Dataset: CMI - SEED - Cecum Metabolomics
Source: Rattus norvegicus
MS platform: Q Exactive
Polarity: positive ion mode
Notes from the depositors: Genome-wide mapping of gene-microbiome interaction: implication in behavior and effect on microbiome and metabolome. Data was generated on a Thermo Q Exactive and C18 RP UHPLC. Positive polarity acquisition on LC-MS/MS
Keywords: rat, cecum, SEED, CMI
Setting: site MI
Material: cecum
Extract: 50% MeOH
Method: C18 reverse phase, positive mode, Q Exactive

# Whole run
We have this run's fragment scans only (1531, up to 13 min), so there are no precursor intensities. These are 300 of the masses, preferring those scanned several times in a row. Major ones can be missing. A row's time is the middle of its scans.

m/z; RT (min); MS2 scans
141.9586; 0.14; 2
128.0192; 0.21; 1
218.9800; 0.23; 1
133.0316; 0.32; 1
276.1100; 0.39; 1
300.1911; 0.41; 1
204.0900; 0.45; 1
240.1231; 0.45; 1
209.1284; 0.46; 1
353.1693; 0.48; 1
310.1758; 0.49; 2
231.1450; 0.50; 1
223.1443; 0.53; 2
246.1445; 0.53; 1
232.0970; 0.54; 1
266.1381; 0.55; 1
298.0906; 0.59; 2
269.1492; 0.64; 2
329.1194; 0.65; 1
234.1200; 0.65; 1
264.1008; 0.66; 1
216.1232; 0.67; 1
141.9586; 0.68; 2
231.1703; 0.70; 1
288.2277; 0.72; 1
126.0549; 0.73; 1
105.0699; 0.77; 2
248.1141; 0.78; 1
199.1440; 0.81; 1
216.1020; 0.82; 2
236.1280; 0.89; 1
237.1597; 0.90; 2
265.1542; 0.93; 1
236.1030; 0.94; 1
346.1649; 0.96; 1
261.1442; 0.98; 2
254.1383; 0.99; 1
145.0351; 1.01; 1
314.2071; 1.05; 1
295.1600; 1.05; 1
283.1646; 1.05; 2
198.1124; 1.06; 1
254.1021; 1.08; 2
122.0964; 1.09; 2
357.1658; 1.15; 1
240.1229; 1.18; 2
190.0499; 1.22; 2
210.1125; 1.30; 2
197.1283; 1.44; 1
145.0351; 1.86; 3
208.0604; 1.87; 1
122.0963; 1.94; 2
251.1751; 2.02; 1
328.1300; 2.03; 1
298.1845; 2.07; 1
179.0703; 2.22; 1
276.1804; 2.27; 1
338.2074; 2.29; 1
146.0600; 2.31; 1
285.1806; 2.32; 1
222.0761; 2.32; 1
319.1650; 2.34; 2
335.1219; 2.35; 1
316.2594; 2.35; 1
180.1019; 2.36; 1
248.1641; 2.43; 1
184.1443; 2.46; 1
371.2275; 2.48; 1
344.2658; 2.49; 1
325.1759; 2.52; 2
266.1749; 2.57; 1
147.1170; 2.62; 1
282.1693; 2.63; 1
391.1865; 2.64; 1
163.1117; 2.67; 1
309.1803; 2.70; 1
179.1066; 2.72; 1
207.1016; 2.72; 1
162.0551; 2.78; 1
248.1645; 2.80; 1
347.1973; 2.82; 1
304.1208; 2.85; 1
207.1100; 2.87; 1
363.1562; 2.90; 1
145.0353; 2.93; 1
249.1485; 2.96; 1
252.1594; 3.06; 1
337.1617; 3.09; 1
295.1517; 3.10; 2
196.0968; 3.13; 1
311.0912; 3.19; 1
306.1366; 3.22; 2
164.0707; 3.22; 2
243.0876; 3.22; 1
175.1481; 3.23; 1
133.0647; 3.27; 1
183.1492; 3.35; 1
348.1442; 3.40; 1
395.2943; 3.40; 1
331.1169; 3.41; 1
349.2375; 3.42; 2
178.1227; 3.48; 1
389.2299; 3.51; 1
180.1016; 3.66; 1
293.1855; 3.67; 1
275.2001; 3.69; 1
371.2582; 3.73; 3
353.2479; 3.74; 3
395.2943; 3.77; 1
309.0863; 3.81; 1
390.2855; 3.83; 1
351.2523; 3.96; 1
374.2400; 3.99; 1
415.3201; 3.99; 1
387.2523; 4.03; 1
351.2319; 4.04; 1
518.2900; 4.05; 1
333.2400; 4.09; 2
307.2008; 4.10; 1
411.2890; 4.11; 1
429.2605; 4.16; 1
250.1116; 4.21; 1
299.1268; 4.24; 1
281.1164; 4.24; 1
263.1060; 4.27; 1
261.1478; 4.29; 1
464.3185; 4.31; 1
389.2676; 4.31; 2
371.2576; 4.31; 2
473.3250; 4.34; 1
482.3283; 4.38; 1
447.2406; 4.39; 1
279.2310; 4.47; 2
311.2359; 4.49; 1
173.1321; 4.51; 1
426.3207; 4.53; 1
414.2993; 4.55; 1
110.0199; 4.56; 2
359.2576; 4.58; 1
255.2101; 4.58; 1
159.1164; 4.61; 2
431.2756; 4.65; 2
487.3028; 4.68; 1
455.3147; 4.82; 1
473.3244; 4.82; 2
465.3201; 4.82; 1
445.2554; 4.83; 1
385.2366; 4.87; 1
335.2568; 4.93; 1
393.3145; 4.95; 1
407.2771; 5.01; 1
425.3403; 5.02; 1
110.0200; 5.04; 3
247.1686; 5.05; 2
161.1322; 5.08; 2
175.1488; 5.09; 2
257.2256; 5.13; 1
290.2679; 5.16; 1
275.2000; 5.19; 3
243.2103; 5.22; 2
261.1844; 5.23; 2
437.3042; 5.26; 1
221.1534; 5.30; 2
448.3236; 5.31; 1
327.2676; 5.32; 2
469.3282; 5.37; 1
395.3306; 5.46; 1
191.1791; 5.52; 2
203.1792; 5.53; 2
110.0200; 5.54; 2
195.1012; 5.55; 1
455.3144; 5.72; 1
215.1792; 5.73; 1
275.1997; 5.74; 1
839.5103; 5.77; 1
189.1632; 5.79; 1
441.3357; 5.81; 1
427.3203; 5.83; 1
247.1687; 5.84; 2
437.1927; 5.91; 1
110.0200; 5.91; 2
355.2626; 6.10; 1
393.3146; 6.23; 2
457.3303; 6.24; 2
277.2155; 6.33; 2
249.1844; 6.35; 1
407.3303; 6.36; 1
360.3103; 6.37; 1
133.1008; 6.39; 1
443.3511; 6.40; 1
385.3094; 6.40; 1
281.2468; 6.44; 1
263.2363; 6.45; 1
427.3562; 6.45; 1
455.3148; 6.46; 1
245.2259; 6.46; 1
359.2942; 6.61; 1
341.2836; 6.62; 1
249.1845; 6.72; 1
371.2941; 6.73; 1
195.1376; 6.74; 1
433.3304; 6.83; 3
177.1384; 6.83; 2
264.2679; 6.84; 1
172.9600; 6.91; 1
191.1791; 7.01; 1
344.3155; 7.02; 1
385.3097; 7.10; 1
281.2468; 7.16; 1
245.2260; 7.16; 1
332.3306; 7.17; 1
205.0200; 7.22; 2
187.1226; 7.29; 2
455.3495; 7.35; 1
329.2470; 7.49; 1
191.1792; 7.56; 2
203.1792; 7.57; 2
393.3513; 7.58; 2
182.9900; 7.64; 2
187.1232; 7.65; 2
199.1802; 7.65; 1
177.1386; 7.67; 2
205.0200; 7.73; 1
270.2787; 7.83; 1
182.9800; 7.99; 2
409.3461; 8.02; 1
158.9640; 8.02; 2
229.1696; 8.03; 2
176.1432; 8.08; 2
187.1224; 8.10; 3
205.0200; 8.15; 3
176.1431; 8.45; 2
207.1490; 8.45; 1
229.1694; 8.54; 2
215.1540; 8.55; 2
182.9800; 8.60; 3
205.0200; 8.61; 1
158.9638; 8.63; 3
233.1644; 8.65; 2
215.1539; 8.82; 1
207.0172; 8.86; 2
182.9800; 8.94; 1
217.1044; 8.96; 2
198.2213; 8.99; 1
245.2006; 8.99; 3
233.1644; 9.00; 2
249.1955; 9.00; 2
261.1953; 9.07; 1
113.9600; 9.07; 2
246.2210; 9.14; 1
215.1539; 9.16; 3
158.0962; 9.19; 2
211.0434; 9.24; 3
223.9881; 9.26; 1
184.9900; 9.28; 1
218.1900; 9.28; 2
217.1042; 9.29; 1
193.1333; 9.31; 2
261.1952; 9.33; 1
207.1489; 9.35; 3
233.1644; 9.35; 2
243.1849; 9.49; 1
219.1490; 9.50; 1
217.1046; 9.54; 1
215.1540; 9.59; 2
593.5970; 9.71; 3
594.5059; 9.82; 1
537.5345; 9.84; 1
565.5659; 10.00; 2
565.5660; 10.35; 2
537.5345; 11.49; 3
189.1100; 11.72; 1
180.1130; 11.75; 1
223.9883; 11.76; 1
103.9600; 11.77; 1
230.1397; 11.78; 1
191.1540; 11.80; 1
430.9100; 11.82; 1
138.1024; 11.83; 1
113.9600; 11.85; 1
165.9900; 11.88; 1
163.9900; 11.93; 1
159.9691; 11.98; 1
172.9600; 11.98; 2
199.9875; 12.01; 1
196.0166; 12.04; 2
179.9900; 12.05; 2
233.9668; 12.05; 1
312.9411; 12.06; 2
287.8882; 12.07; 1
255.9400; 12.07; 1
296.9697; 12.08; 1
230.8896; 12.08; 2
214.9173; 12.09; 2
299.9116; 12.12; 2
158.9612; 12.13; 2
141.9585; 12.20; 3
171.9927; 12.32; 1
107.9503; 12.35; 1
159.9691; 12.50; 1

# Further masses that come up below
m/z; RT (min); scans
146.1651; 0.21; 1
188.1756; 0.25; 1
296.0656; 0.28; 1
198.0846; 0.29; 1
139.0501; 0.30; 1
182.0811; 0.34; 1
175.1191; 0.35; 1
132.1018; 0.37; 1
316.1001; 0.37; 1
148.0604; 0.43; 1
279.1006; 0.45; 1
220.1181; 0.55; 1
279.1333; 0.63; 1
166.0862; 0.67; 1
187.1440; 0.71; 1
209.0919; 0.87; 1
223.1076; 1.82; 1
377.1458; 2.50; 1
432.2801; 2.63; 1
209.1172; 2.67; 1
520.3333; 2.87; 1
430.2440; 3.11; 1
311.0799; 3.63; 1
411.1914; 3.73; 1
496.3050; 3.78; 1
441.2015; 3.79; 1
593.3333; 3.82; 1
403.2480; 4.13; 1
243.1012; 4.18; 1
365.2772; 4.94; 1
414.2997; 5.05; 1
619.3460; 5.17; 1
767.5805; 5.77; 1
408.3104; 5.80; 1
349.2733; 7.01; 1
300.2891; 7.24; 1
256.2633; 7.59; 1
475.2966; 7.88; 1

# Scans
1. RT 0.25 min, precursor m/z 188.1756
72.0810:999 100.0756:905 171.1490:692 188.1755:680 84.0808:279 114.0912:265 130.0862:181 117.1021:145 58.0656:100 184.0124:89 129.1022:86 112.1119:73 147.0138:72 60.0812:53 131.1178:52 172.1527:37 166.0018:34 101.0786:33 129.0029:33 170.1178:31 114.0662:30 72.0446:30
Putatively N1-Acetylspermidine (C9H21N3O, [M+H]+): CC(=O)NCCCNCCCCN.
Assigned peaks:
  58.0656 = C3H8N+ (loss of C6H14N2O)
  72.0446 = C3H6NO+ (loss of C6H16N2)
  72.0810 = C4H10N+ from *CCCCN
  84.0808 = C5H10N+ (loss of C4H12N2O)
  100.0756 = C5H10NO+ from *CCCNC(C)=O
  112.1119 = C7H14N+ (loss of C2H8N2O)
  114.0912 = C6H12NO+ (loss of C3H10N2)
  117.1021 = C5H13N2O+ from *NCCCNC(C)=O
  129.1022 = C6H13N2O+ from *CNCCCNC(C)=O
  131.1178 = C6H15N2O+ from *CNCCCNC(C)=O
  171.1490 = C9H19N2O+ (loss of NH3)
  188.1755 = C9H22N3O+ precursor

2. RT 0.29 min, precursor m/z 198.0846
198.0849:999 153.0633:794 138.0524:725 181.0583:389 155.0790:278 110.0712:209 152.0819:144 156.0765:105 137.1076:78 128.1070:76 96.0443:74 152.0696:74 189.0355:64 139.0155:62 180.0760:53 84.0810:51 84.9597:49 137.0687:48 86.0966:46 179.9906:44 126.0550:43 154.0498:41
[M+Na]+ of C6H13N3O3. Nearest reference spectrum Citrulline, C(CNC(N)=O)CC(N)C(=O)O; the fit is partial, so an isomer is as likely.
Assigned peaks:
  137.0687 = C5H10N2NaO+ (loss of CH3NO2)
  138.0524 = C5H9NNaO2+ (loss of CH4N2O)
  153.0633 = C5H10N2NaO2+ (loss of CH3NO)
  155.0790 = C5H12N2NaO2+ (loss of HNCO)
  181.0583 = C6H10N2NaO3+ (loss of NH3)
  198.0849 = C6H13N3NaO3+ precursor

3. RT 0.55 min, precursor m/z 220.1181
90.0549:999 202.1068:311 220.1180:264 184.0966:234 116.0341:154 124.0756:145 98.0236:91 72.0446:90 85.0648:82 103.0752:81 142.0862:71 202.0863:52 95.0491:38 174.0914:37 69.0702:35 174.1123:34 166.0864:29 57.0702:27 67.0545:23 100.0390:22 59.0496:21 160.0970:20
Level 2: pantothenic acid | C9H17NO5 | [M+H]+ | CC(C)(CO)C(O)C(=O)NCCC(=O)O.
Assigned peaks:
  57.0702 = C4H9+ (loss of C5H9NO5)
  59.0496 = C3H7O+ (loss of C6H11NO4)
  67.0545 = C5H7+ (loss of C4H11NO5)
  69.0702 = C5H9+ (loss of C4H9NO5)
  72.0446 = C3H6NO+ (loss of C6H12O4)
  85.0648 = C5H9O+ (loss of C4H9NO4)
  90.0549 = C3H8NO2+ (loss of C6H10O3)
  95.0491 = C6H7O+
  98.0236 = C4H4NO2+
  100.0390 = C4H6NO2+ (loss of C5H12O3)
  103.0752 = C5H11O2+ from *C(O)C(C)(C)CO
  116.0341 = C4H6NO3+ from *C(=O)NCCC(=O)O
  124.0756 = C7H10NO+
  142.0862 = C7H12NO2+ (loss of C2H6O3)
  160.0970 = C7H14NO3+ from *CNC(=O)C(O)C(C)(C)CO
  166.0864 = C9H12NO2+ (loss of 3 H2O)
  174.1123 = C8H16NO3+ (loss of CH2O2)
  184.0966 = C9H14NO3+ (loss of 2 H2O)
  202.1068 = C9H16NO4+ (loss of H2O)
  220.1180 = C9H18NO5+ precursor

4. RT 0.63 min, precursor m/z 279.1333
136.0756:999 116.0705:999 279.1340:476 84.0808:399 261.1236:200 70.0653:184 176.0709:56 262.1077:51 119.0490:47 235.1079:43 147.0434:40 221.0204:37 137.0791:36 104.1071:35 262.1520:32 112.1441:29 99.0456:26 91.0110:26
C14H18N2O4, [M+H]+: tyrosyl-proline or an isomer (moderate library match). NC(Cc1ccc(O)cc1)C(=O)N1CCCC1C(=O)O.
Assigned peaks:
  70.0653 = C4H8N+
  84.0808 = C5H10N+ (loss of C9H9NO4)
  116.0705 = C5H10NO2+ (loss of C9H9NO2)
  119.0490 = C8H7O+ (loss of C6H12N2O3)
  136.0756 = C8H10NO+ (loss of C6H9NO3)
  147.0434 = C9H7O2+ (loss of C5H12N2O2)
  262.1077 = C14H16NO4+ (loss of NH3)
  279.1340 = C14H19N2O4+ precursor

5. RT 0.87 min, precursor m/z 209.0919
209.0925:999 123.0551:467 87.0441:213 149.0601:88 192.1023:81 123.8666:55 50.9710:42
Tentatively 4-(3-carbamoylpyridin-1-ium-1-yl)butanoic acid, NC(=O)c1ccc[n+](CCCC(=O)O)c1 (C10H13N2O3, [M]+).
Assigned peaks:
  87.0441 = C4H7O2+ (loss of C6H6N2O)
  123.0551 = C6H7N2O+ (loss of C4H6O2)
  149.0601 = C9H9O2+ (loss of CH4N2O)
  209.0925 = C10H13N2O3+ precursor
Structure candidates for C10H13N2O3 [M]+, most likely first:
  4-(3-carbamoylpyridin-1-ium-1-yl)butanoic acid, NC(=O)c1ccc[n+](CCCC(=O)O)c1, p=69%
  none of these, p=31%

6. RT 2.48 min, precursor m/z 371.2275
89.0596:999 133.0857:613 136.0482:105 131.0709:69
Octaethylene glycol, OCCOCCOCCOCCOCCOCCOCCOCCO; C16H34O9, [M+H]+. No standard was run.
Assigned peaks:
  89.0596 = C4H9O2+ from *CCOCCO
  131.0709 = C6H11O3+
  133.0857 = C6H13O3+ from *CCOCCOCCO
Structure candidates for C16H34O9 [M+H]+, most likely first:
  Octaethylene glycol, OCCOCCOCCOCCOCCOCCOCCOCCO, p=91%
  none of these, p=9%

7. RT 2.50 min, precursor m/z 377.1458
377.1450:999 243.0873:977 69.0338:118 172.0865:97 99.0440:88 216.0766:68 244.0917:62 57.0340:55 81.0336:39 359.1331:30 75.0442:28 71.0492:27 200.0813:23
[M+H]+, C17H20N4O6, Cc1cc2nc3c(O)nc(=O)nc-3n(CC(O)C(O)C(O)CO)c2cc1C, Riboflavin [level 2].
Assigned peaks:
  57.0340 = C3H5O+
  69.0338 = C4H5O+
  71.0492 = C4H7O+
  75.0442 = C3H7O2+
  81.0336 = C5H5O+
  99.0440 = C5H7O2+
  172.0865 = C10H10N3+
  200.0813 = C11H10N3O+ (loss of C6H11NO5)
  216.0766 = C11H10N3O2+ (loss of C6H11NO4)
  243.0873 = C12H11N4O2+ from *n1c2nc(=O)nc(O)c-2nc2cc(C)c(C)cc21
  359.1331 = C17H19N4O5+ (loss of H2O)
  377.1450 = C17H21N4O6+ precursor

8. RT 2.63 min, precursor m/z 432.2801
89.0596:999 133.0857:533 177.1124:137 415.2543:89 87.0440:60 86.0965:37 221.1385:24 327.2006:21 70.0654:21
[M+NH4]+ of C18H38O10, probably Nonaethylene glycol, OCCOCCOCCOCCOCCOCCOCCOCCOCCO.
Assigned peaks:
  87.0440 = C4H7O2+
  89.0596 = C4H9O2+ from *CCOCCO
  133.0857 = C6H13O3+ from *CCOCCOCCO
  177.1124 = C8H17O4+ from *CCOCCOCCOCCO
  415.2543 = C18H39O10+ (loss of NH3)
Structure candidates for C18H38O10 [M+NH4]+, most likely first:
  Nonaethylene glycol, OCCOCCOCCOCCOCCOCCOCCOCCOCCO, p=88%
  none of these, p=12%

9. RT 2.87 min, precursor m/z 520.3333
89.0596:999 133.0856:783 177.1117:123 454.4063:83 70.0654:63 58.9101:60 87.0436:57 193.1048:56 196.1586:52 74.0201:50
undecaethylene glycol, OCCOCCOCCOCCOCCOCCOCCOCCOCCOCCOCCO; C22H46O12, [M+NH4]+. No standard was run.
Assigned peaks:
  87.0436 = C4H7O2+
  89.0596 = C4H9O2+ from *CCOCCO
  133.0856 = C6H13O3+ from *CCOCCOCCO
  177.1117 = C8H17O4+ from *CCOCCOCCOCCO
Structure candidates for C22H46O12 [M+NH4]+, most likely first:
  undecaethylene glycol, OCCOCCOCCOCCOCCOCCOCCOCCOCCOCCOCCO, p=94%
  none of these, p=6%

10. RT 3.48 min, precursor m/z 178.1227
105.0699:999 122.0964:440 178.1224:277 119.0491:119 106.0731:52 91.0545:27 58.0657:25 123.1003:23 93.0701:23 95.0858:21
[M+H]+ of C11H15NO, probably N-Phenethylpropionamide, CCC(=O)NCCc1ccccc1.
Assigned peaks:
  105.0699 = C8H9+ from *CCc1ccccc1
  119.0491 = C8H7O+ (loss of C3H9N)
  122.0964 = C8H12N+ from *NCCc1ccccc1
  178.1224 = C11H16NO+ precursor
Structure candidates for C11H15NO [M+H]+, most likely first:
  N-Phenethylpropionamide, CCC(=O)NCCc1ccccc1, p=76%
  none of these, p=24%

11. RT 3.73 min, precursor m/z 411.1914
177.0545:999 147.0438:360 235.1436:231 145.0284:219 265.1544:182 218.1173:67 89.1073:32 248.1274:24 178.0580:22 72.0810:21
[M+H]+ of C23H26N2O5, probably COc1cc(C=CC(=O)NCCCCNC(=O)C=Cc2ccc(O)cc2)ccc1O. Class: Cinnamic acids and derivatives.
Assigned peaks:
  145.0284 = C9H5O2+
  147.0438 = C9H7O2+ coumaroyl acylium
  177.0545 = C10H9O3+ feruloyl acylium
  218.1173 = C13H16NO2+ from *CCCCNC(=O)C=Cc1ccc(O)cc1
  235.1436 = C13H19N2O2+ from *NCCCCNC(=O)C=Cc1ccc(O)cc1
  265.1544 = C14H21N2O3+ (loss of C9H6O2)
Structure candidates for C23H26N2O5 [M+H]+, most likely first:
  COc1cc(C=CC(=O)NCCCCNC(=O)C=Cc2ccc(O)cc2)ccc1O, p=72%
  Coumaroyl feruloylputrescine, COc1cc(C=CC(=O)N(CCCCN)C(=O)C=Cc2ccc(O)cc2)ccc1O, p=4%
  none of these, p=24%

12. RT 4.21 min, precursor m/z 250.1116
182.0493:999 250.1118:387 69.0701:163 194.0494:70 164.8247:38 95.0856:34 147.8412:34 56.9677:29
Tentatively N-(3-methylbut-2-enyl)-2-methylsulfanyl-7H-purin-6-amine, CSc1nc(NCC=C(C)C)c2[nH]cnc2n1 (C11H15N5S, [M+H]+).
Assigned peaks:
  69.0701 = C5H9+ (loss of C6H7N5S)
  182.0493 = C6H8N5S+ (loss of C5H8)
  194.0494 = C7H8N5S+ (loss of C4H8)
  250.1118 = C11H16N5S+ precursor
Structure candidates for C11H15N5S [M+H]+, most likely first:
  N-(3-methylbut-2-enyl)-2-methylsulfanyl-7H-purin-6-amine, CSc1nc(NCC=C(C)C)c2[nH]cnc2n1, p=61%
  none of these, p=39%

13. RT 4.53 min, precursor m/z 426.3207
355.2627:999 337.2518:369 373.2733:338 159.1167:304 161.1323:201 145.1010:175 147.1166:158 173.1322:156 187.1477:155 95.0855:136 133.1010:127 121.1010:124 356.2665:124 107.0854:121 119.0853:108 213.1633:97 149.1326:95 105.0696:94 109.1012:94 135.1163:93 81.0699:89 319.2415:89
[M+NH4]+ of C24H40O5, probably Muricholic acid, CC(CCC(=O)O)C1CCC2C3C(O)C(O)C4CC(O)CCC4(C)C3CCC12C.
Assigned peaks:
  81.0699 = C6H9+
  95.0855 = C7H11+
  105.0696 = C8H9+
  107.0854 = C8H11+
  109.1012 = C8H13+
  119.0853 = C9H11+
  121.1010 = C9H13+
  133.1010 = C10H13+
  135.1163 = C10H15+
  145.1010 = C11H13+
  147.1166 = C11H15+
  149.1326 = C11H17+
  159.1167 = C12H15+
  161.1323 = C12H17+
  173.1322 = C13H17+
  187.1477 = C14H19+
  213.1633 = C16H21+
  337.2518 = C24H33O+
  355.2627 = C24H35O2+
  373.2733 = C24H37O3+ (loss of 2 H2O + NH3)
Structure candidates for C24H40O5 [M+NH4]+, most likely first:
  Muricholic acid, CC(CCC(=O)O)C1CCC2C3C(O)C(O)C4CC(O)CCC4(C)C3CCC12C, p=73%
  CC(CCC(=O)O)C1CCC2C3C(O)CC4CC(O)CCC4(C)C3C(O)CC12C, p=5%
  none of these, p=22%

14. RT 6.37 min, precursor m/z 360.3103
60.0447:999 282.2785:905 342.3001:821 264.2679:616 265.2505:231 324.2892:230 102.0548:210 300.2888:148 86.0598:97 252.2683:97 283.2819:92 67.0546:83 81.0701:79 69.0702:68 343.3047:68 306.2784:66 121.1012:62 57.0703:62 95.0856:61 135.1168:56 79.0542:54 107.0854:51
C20H41NO4, seen as [M+H]+: Cer 20:0;O3. Only the total of carbons and double bonds is known.
Assigned peaks:
  57.0703 = C4H9+
  60.0447 = C2H6NO+
  67.0546 = C5H7+
  69.0702 = C5H9+
  79.0542 = C6H7+
  81.0701 = C6H9+
  86.0598 = C4H8NO+
  95.0856 = C7H11+
  102.0548 = C4H8NO2+
  107.0854 = C8H11+
  121.1012 = C9H13+
  135.1168 = C10H15+
  252.2683 = C17H34N+ (loss of C3H8O4)
  264.2679 = C18H34N+
  282.2785 = C18H36NO+ (loss of C2H6O3)
  300.2888 = C18H38NO2+ (loss of C2H4O2)
  306.2784 = C20H36NO+ (loss of 3 H2O)
  324.2892 = C20H38NO2+ (loss of 2 H2O)
  342.3001 = C20H40NO3+ (loss of H2O)

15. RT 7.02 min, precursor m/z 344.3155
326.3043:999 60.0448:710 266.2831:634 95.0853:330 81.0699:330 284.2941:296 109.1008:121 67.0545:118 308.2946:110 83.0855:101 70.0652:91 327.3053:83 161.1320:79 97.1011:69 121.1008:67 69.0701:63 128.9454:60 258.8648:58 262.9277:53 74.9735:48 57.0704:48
[M+H]+ of Cer 20:0;O2, C20H41NO3.
Assigned peaks:
  57.0704 = C4H9+
  60.0448 = C2H6NO+
  67.0545 = C5H7+
  69.0701 = C5H9+
  70.0652 = C4H8N+
  81.0699 = C6H9+
  83.0855 = C6H11+
  95.0853 = C7H11+
  97.1011 = C7H13+
  109.1008 = C8H13+
  121.1008 = C9H13+
  161.1320 = C12H17+
  266.2831 = C18H36N+ (loss of C2H6O3)
  284.2941 = C18H38NO+ (loss of C2H4O2)
  308.2946 = C20H38NO+ (loss of 2 H2O)
  326.3043 = C20H40NO2+ (loss of H2O)

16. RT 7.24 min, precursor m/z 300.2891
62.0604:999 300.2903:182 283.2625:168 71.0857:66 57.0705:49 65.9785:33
Lipid: NAE 16:0 (C18H37NO2, [M+H]+).
Assigned peaks:
  57.0705 = C4H9+
  62.0604 = C2H8NO+
  71.0857 = C5H11+
  283.2625 = C18H35O2+ (loss of NH3)
  300.2903 = C18H38NO2+ precursor

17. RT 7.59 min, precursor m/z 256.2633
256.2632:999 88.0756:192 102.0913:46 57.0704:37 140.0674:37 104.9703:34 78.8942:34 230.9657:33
Likely Palmitamide, CCCCCCCCCCCCCCCC(N)=O or a close isomer (C16H33NO, [M+H]+). Class: Fatty Acyls.
Assigned peaks:
  57.0704 = C4H9+ (loss of C12H25NO)
  88.0756 = C4H10NO+ (loss of C12H24)
  102.0913 = C5H12NO+ (loss of C11H22)
  256.2632 = C16H34NO+ precursor

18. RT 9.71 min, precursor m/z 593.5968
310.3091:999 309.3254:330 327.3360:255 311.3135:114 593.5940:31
Likely CCCCCCCCCCCCCCCCCC(=O)NCCNC(=O)CCCCCCCCCCCCCCCCC or a close isomer (C38H76N2O2, [M+H]+).
Assigned peaks:
  309.3254 = C20H41N2+
  310.3091 = C20H40NO+
  327.3360 = C20H43N2O+
  593.5940 = C38H77N2O2+ precursor

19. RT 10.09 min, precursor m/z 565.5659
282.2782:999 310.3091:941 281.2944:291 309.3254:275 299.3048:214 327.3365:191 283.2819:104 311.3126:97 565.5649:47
Likely N-[2-(hexadecanoylamino)ethyl]octadecanamide, CCCCCCCCCCCCCCCCCC(=O)NCCNC(=O)CCCCCCCCCCCCCCC or a close isomer (C36H72N2O2, [M+H]+). Class: Fatty Acyls.
Assigned peaks:
  281.2944 = C18H37N2+
  282.2782 = C18H36NO+
  299.3048 = C18H39N2O+
  309.3254 = C20H41N2+
  310.3091 = C20H40NO+
  327.3365 = C20H43N2O+
  565.5649 = C36H73N2O2+ precursor

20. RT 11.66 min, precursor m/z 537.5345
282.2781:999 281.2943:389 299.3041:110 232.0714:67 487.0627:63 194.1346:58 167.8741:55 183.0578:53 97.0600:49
Likely N-[2-(hexadecanoylamino)ethyl]hexadecanamide, CCCCCCCCCCCCCCCC(=O)NCCNC(=O)CCCCCCCCCCCCCCC or a close isomer (C34H68N2O2, [M+H]+).
Assigned peaks:
  281.2943 = C18H37N2+
  282.2781 = C18H36NO+
  299.3041 = C18H39N2O+

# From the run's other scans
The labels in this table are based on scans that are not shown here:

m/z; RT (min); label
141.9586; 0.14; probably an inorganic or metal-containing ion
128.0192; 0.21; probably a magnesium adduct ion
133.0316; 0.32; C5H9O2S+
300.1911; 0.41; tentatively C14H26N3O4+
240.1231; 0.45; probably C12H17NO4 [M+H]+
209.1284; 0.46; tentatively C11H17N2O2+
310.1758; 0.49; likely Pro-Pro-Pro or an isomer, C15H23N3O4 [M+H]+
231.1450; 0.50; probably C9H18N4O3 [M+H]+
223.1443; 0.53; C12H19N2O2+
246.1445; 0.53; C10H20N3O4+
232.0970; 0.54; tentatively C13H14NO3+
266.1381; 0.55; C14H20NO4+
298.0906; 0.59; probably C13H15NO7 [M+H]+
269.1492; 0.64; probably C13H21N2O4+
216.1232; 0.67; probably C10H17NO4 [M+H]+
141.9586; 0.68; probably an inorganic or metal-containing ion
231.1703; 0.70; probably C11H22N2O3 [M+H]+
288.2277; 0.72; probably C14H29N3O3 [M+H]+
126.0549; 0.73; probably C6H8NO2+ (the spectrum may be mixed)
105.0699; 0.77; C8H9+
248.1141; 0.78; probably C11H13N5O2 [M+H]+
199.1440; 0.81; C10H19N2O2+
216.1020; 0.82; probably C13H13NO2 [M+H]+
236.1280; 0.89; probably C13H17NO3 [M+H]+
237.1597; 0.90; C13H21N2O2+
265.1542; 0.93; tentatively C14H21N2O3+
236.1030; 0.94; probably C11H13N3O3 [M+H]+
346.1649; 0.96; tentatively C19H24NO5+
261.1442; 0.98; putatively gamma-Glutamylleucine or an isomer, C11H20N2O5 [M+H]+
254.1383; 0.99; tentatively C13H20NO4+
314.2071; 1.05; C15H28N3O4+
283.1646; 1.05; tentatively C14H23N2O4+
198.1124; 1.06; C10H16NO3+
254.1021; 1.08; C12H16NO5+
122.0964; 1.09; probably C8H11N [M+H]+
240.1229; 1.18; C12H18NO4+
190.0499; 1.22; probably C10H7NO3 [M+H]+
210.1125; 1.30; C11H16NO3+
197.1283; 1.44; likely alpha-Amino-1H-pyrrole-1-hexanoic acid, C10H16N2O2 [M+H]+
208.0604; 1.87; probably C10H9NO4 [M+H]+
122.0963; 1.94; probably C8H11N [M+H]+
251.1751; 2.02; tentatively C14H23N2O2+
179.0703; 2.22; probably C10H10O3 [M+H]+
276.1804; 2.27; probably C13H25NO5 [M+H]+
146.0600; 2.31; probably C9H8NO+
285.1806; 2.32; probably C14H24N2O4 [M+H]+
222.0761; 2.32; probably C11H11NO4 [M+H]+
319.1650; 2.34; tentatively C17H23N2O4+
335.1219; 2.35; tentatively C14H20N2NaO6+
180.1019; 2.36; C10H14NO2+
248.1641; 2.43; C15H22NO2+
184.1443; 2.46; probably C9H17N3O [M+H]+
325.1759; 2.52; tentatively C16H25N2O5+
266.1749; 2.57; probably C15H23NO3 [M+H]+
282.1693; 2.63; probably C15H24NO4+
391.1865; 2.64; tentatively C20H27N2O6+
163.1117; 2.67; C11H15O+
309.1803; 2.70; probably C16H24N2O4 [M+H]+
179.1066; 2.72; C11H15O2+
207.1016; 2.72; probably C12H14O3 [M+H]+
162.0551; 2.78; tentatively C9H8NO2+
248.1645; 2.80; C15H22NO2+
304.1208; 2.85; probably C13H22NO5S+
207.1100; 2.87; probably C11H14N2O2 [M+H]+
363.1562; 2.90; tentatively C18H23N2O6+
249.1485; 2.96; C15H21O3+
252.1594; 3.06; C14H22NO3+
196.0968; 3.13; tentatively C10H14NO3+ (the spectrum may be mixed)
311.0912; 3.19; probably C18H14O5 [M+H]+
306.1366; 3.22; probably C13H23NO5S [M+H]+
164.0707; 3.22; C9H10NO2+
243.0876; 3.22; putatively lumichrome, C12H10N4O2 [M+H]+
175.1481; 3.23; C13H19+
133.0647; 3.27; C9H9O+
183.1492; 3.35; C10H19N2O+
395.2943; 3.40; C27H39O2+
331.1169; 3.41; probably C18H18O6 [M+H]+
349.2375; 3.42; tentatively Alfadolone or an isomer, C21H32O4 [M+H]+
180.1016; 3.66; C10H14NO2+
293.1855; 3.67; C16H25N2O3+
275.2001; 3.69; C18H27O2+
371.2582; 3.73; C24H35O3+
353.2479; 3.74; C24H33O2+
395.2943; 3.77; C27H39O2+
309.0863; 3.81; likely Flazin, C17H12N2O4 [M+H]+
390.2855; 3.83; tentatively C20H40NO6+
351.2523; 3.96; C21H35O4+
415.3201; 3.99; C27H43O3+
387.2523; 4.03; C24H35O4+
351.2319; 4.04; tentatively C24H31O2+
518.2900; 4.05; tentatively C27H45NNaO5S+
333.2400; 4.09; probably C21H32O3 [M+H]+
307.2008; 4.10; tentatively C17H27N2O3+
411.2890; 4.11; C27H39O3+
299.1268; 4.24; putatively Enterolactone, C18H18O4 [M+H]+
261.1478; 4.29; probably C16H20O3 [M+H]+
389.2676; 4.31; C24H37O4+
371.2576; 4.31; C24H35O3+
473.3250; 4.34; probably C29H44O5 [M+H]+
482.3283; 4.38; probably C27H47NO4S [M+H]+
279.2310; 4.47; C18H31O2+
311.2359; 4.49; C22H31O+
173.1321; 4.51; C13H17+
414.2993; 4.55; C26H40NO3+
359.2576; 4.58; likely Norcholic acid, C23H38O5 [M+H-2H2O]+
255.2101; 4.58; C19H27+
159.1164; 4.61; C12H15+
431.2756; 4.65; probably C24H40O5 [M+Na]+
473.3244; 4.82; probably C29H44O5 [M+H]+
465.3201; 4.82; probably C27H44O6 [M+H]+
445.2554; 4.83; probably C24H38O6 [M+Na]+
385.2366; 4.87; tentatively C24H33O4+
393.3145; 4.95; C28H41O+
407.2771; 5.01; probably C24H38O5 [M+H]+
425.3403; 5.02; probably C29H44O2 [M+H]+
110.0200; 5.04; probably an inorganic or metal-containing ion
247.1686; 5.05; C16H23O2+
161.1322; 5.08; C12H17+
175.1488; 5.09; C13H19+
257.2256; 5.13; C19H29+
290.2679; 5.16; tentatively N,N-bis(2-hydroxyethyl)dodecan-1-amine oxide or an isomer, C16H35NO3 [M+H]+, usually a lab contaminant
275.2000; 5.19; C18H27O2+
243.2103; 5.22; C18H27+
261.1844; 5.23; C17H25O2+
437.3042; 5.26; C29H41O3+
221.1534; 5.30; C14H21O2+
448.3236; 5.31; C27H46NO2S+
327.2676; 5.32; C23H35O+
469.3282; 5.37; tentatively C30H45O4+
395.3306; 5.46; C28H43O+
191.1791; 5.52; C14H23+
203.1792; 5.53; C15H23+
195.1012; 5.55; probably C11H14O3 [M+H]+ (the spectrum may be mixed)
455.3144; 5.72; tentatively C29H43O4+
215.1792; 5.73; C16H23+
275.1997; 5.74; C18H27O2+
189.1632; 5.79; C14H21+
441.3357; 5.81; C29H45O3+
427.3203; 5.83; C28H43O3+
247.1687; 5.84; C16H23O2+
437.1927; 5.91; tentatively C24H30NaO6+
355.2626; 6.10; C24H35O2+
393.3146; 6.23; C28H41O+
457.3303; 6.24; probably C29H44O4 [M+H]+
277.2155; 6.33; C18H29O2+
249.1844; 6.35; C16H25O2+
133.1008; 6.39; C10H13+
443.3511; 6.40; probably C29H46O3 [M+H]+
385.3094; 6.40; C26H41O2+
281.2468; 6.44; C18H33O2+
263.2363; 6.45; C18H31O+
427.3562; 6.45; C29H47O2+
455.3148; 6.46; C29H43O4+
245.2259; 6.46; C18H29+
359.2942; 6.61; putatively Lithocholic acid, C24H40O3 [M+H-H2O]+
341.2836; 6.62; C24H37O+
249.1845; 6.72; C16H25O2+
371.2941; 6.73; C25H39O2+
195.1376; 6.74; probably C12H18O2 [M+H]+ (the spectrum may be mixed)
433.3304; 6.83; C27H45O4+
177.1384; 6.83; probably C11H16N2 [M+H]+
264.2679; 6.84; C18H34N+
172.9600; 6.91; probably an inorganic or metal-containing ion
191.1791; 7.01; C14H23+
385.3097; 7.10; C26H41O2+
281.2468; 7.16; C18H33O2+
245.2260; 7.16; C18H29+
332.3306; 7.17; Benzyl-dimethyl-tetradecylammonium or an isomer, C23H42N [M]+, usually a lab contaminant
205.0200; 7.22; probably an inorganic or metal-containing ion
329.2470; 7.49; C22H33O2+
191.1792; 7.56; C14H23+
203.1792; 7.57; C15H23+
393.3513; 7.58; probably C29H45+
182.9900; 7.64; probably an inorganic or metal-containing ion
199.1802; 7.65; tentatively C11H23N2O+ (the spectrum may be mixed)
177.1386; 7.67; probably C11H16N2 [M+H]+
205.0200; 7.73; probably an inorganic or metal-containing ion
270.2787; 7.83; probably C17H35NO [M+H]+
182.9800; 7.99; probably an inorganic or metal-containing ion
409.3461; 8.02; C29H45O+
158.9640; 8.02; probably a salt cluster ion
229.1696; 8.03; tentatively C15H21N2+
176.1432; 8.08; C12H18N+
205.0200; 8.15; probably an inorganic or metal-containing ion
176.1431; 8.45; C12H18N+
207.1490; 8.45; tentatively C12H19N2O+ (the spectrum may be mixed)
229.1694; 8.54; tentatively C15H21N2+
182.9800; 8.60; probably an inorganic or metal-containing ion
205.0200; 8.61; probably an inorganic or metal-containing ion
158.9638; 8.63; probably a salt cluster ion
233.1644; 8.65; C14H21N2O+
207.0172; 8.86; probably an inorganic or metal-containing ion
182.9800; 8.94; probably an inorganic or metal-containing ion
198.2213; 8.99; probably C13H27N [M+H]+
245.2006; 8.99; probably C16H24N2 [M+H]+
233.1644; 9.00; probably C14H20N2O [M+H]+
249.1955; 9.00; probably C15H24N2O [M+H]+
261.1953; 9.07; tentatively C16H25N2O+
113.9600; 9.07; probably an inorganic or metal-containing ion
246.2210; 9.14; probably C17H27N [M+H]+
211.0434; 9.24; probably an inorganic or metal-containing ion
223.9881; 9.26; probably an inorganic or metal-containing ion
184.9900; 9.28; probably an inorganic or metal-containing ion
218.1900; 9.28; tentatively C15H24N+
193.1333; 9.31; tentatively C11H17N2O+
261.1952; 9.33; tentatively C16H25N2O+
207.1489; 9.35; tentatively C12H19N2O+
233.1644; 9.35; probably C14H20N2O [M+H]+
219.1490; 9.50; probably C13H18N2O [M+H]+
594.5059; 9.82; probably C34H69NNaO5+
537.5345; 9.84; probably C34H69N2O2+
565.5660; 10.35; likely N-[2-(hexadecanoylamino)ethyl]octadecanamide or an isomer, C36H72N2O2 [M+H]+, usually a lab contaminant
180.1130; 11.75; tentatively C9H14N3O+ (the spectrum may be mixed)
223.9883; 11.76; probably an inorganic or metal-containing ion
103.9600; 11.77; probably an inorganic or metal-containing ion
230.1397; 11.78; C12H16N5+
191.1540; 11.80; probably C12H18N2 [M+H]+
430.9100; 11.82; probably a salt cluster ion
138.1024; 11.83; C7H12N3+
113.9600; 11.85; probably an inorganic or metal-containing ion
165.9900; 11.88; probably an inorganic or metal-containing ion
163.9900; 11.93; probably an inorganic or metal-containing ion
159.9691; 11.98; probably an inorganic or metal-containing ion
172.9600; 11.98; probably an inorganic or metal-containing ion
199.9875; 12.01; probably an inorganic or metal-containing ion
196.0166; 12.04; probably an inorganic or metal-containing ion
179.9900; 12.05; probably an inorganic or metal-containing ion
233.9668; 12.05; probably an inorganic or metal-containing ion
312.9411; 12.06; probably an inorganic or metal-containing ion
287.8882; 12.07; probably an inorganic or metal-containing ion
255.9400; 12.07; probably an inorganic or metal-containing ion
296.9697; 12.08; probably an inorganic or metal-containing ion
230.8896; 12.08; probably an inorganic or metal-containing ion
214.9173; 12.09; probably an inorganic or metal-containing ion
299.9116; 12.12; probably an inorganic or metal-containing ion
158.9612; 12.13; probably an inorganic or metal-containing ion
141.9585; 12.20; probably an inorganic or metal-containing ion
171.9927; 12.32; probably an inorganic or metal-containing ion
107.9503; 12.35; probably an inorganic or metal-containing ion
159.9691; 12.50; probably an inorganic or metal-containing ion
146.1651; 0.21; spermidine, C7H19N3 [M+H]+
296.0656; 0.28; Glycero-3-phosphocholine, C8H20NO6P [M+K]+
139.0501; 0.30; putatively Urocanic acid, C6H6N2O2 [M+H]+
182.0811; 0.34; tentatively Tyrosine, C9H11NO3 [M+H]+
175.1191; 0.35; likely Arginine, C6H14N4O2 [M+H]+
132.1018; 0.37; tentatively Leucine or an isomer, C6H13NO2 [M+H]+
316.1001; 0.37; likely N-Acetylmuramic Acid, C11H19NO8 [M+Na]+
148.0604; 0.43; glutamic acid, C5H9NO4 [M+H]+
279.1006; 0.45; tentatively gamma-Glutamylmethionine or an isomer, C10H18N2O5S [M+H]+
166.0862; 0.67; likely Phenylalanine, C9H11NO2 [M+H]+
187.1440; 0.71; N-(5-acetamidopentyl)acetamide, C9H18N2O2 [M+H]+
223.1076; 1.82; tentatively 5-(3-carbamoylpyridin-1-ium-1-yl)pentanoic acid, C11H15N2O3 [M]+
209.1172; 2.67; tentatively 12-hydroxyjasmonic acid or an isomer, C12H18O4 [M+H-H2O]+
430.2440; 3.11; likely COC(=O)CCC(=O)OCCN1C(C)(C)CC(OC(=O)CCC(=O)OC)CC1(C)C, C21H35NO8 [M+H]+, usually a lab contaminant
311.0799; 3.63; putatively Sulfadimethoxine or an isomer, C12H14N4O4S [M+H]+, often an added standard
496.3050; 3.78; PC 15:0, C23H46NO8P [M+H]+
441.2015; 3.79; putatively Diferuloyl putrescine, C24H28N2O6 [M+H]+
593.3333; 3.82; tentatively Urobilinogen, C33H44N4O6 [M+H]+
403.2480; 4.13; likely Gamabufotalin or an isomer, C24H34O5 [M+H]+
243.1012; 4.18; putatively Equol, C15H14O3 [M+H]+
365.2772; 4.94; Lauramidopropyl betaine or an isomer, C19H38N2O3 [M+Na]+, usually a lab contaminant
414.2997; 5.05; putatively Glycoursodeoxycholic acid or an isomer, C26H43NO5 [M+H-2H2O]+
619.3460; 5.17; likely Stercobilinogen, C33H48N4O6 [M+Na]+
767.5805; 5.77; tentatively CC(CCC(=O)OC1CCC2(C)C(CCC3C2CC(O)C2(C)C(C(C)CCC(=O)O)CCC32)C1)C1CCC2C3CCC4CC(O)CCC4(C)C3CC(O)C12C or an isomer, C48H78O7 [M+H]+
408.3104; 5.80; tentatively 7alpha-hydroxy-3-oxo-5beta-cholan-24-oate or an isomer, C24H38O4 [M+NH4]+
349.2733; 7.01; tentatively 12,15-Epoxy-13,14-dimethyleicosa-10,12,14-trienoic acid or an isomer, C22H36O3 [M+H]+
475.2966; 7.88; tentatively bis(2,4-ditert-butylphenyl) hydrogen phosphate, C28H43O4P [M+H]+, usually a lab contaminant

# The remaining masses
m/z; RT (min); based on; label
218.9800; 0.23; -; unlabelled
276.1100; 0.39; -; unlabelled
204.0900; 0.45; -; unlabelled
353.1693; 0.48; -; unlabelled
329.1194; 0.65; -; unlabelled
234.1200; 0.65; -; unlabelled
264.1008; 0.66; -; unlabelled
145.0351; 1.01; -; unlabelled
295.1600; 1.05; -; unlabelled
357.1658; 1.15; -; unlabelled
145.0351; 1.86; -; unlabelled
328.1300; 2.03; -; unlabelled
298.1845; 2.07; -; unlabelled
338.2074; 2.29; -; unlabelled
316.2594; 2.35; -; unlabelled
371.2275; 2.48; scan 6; Octaethylene glycol, C16H34O9 [M+H]+, usually a lab contaminant
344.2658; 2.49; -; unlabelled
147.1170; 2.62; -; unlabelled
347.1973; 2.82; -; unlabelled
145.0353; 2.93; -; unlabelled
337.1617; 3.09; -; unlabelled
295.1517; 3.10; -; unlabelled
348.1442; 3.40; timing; probably [M+NH4]+ of the molecule that gives 331.1169 (C18H18O6)
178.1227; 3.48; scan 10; likely N-Phenethylpropionamide, C11H15NO [M+H]+
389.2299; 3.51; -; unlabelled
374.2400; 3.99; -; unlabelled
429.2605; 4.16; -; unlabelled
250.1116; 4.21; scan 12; tentatively N-(3-methylbut-2-enyl)-2-methylsulfanyl-7H-purin-6-amine, C11H15N5S [M+H]+
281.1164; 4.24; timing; probably [M+H-H2O]+ of the molecule that gives 299.1268 (putatively Enterolactone)
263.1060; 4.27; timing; probably [M+H-2H2O]+ of the molecule that gives 299.1268 (putatively Enterolactone)
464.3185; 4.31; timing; probably [M+H-H2O]+ of the molecule that gives 482.3283 (C27H47NO4S)
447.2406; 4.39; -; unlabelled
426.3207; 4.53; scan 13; likely Muricholic acid, C24H40O5 [M+NH4]+
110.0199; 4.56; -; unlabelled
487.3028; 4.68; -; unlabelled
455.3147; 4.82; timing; probably [M+H-H2O]+ of the molecule that gives 473.3244 (C29H44O5)
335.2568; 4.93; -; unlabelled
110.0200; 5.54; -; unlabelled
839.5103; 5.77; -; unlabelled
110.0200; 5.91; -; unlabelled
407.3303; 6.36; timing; probably [M+H-2H2O]+ of the molecule that gives 443.3511 (C29H46O3)
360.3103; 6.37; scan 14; putatively Cer 20:0;O3, C20H41NO4 [M+H]+
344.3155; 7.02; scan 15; Cer 20:0;O2, C20H41NO3 [M+H]+
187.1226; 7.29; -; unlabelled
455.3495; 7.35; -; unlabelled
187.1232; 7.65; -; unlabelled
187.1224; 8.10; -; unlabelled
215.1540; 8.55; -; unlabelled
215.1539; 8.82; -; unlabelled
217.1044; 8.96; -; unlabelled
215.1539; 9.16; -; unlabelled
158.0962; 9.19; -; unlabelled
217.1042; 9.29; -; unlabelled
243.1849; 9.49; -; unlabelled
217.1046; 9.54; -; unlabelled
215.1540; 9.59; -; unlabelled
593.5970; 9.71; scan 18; likely CCCCCCCCCCCCCCCCCC(=O)NCCNC(=O)CCCCCCCCCCCCCCCCC or an isomer, C38H76N2O2 [M+H]+, usually a lab contaminant
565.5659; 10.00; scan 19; likely N-[2-(hexadecanoylamino)ethyl]octadecanamide or an isomer, C36H72N2O2 [M+H]+, usually a lab contaminant
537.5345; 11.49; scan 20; likely N-[2-(hexadecanoylamino)ethyl]hexadecanamide or an isomer, C34H68N2O2 [M+H]+, usually a lab contaminant
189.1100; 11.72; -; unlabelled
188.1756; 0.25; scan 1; putatively N1-Acetylspermidine, C9H21N3O [M+H]+
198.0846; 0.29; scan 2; tentatively Citrulline or an isomer, C6H13N3O3 [M+Na]+
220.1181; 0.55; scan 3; putatively pantothenic acid, C9H17NO5 [M+H]+
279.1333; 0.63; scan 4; tentatively tyrosyl-proline or an isomer, C14H18N2O4 [M+H]+
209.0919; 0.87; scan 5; tentatively 4-(3-carbamoylpyridin-1-ium-1-yl)butanoic acid, C10H13N2O3 [M]+
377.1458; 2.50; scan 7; putatively Riboflavin, C17H20N4O6 [M+H]+
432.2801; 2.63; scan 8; likely Nonaethylene glycol, C18H38O10 [M+NH4]+, usually a lab contaminant
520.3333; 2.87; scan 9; undecaethylene glycol, C22H46O12 [M+NH4]+, usually a lab contaminant
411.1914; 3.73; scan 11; likely COc1cc(C=CC(=O)NCCCCNC(=O)C=Cc2ccc(O)cc2)ccc1O, C23H26N2O5 [M+H]+
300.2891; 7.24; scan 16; NAE 16:0, C18H37NO2 [M+H]+
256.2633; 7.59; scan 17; likely Palmitamide or an isomer, C16H33NO [M+H]+, usually a lab contaminant

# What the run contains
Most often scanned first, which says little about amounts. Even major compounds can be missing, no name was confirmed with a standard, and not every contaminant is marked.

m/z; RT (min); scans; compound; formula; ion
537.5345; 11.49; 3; likely N-[2-(hexadecanoylamino)ethyl]hexadecanamide or an isomer, usually a lab contaminant; C34H68N2O2; [M+H]+
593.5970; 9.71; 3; likely CCCCCCCCCCCCCCCCCC(=O)NCCNC(=O)CCCCCCCCCCCCCCCCC or an isomer, usually a lab contaminant; C38H76N2O2; [M+H]+
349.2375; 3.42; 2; tentatively Alfadolone or an isomer; C21H32O4; [M+H]+
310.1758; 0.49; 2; likely Pro-Pro-Pro or an isomer; C15H23N3O4; [M+H]+
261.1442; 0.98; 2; putatively gamma-Glutamylleucine or an isomer; C11H20N2O5; [M+H]+
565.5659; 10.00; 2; likely N-[2-(hexadecanoylamino)ethyl]octadecanamide or an isomer, usually a lab contaminant; C36H72N2O2; [M+H]+
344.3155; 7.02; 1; Cer 20:0;O2; C20H41NO3; [M+H]+
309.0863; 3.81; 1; likely Flazin; C17H12N2O4; [M+H]+
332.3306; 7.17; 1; Benzyl-dimethyl-tetradecylammonium or an isomer, usually a lab contaminant; C23H42N; [M]+
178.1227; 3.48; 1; likely N-Phenethylpropionamide; C11H15NO; [M+H]+
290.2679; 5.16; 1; tentatively N,N-bis(2-hydroxyethyl)dodecan-1-amine oxide or an isomer, usually a lab contaminant; C16H35NO3; [M+H]+
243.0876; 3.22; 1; putatively lumichrome; C12H10N4O2; [M+H]+
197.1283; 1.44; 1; likely alpha-Amino-1H-pyrrole-1-hexanoic acid; C10H16N2O2; [M+H]+
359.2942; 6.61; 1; putatively Lithocholic acid; C24H40O3; [M+H-H2O]+
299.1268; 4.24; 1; putatively Enterolactone; C18H18O4; [M+H]+
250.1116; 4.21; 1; tentatively N-(3-methylbut-2-enyl)-2-methylsulfanyl-7H-purin-6-amine; C11H15N5S; [M+H]+
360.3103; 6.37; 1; putatively Cer 20:0;O3; C20H41NO4; [M+H]+
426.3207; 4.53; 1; likely Muricholic acid; C24H40O5; [M+NH4]+
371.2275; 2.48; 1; Octaethylene glycol, usually a lab contaminant; C16H34O9; [M+H]+
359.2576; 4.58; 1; likely Norcholic acid; C23H38O5; [M+H-2H2O]+
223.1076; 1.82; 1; tentatively 5-(3-carbamoylpyridin-1-ium-1-yl)pentanoic acid; C11H15N2O3; [M]+
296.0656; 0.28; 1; Glycero-3-phosphocholine; C8H20NO6P; [M+K]+
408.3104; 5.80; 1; tentatively 7alpha-hydroxy-3-oxo-5beta-cholan-24-oate or an isomer; C24H38O4; [M+NH4]+
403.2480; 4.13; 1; likely Gamabufotalin or an isomer; C24H34O5; [M+H]+
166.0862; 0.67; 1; likely Phenylalanine; C9H11NO2; [M+H]+
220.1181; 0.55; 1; putatively pantothenic acid; C9H17NO5; [M+H]+
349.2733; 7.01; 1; tentatively 12,15-Epoxy-13,14-dimethyleicosa-10,12,14-trienoic acid or an isomer; C22H36O3; [M+H]+
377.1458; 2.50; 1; putatively Riboflavin; C17H20N4O6; [M+H]+
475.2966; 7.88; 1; tentatively bis(2,4-ditert-butylphenyl) hydrogen phosphate, usually a lab contaminant; C28H43O4P; [M+H]+
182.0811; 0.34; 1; tentatively Tyrosine; C9H11NO3; [M+H]+
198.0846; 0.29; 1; tentatively Citrulline or an isomer; C6H13N3O3; [M+Na]+
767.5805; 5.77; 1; tentatively CC(CCC(=O)OC1CCC2(C)C(CCC3C2CC(O)C2(C)C(C(C)CCC(=O)O)CCC32)C1)C1CCC2C3CCC4CC(O)CCC4(C)C3CC(O)C12C or an isomer; C48H78O7; [M+H]+
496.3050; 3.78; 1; PC 15:0; C23H46NO8P; [M+H]+
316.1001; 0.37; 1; likely N-Acetylmuramic Acid; C11H19NO8; [M+Na]+
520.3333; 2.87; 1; undecaethylene glycol, usually a lab contaminant; C22H46O12; [M+NH4]+
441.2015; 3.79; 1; putatively Diferuloyl putrescine; C24H28N2O6; [M+H]+
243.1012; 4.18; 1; putatively Equol; C15H14O3; [M+H]+
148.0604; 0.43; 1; glutamic acid; C5H9NO4; [M+H]+
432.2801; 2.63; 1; likely Nonaethylene glycol, usually a lab contaminant; C18H38O10; [M+NH4]+
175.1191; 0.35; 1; likely Arginine; C6H14N4O2; [M+H]+
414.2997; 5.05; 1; putatively Glycoursodeoxycholic acid or an isomer; C26H43NO5; [M+H-2H2O]+
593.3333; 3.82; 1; tentatively Urobilinogen; C33H44N4O6; [M+H]+
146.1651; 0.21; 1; spermidine; C7H19N3; [M+H]+
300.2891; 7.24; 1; NAE 16:0; C18H37NO2; [M+H]+
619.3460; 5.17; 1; likely Stercobilinogen; C33H48N4O6; [M+Na]+
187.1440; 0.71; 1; N-(5-acetamidopentyl)acetamide; C9H18N2O2; [M+H]+
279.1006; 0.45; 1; tentatively gamma-Glutamylmethionine or an isomer; C10H18N2O5S; [M+H]+
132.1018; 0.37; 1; tentatively Leucine or an isomer; C6H13NO2; [M+H]+
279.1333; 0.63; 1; tentatively tyrosyl-proline or an isomer; C14H18N2O4; [M+H]+
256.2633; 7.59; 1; likely Palmitamide or an isomer, usually a lab contaminant; C16H33NO; [M+H]+
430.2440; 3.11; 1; likely COC(=O)CCC(=O)OCCN1C(C)(C)CC(OC(=O)CCC(=O)OC)CC1(C)C, usually a lab contaminant; C21H35NO8; [M+H]+
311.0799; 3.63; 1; putatively Sulfadimethoxine or an isomer, often an added standard; C12H14N4O4S; [M+H]+
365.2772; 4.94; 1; Lauramidopropyl betaine or an isomer, usually a lab contaminant; C19H38N2O3; [M+Na]+
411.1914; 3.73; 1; likely COc1cc(C=CC(=O)NCCCCNC(=O)C=Cc2ccc(O)cc2)ccc1O; C23H26N2O5; [M+H]+
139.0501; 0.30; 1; putatively Urocanic acid; C6H6N2O2; [M+H]+
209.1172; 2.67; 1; tentatively 12-hydroxyjasmonic acid or an isomer; C12H18O4; [M+H-H2O]+
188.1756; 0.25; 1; putatively N1-Acetylspermidine; C9H21N3O; [M+H]+
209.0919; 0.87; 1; tentatively 4-(3-carbamoylpyridin-1-ium-1-yl)butanoic acid; C10H13N2O3; [M]+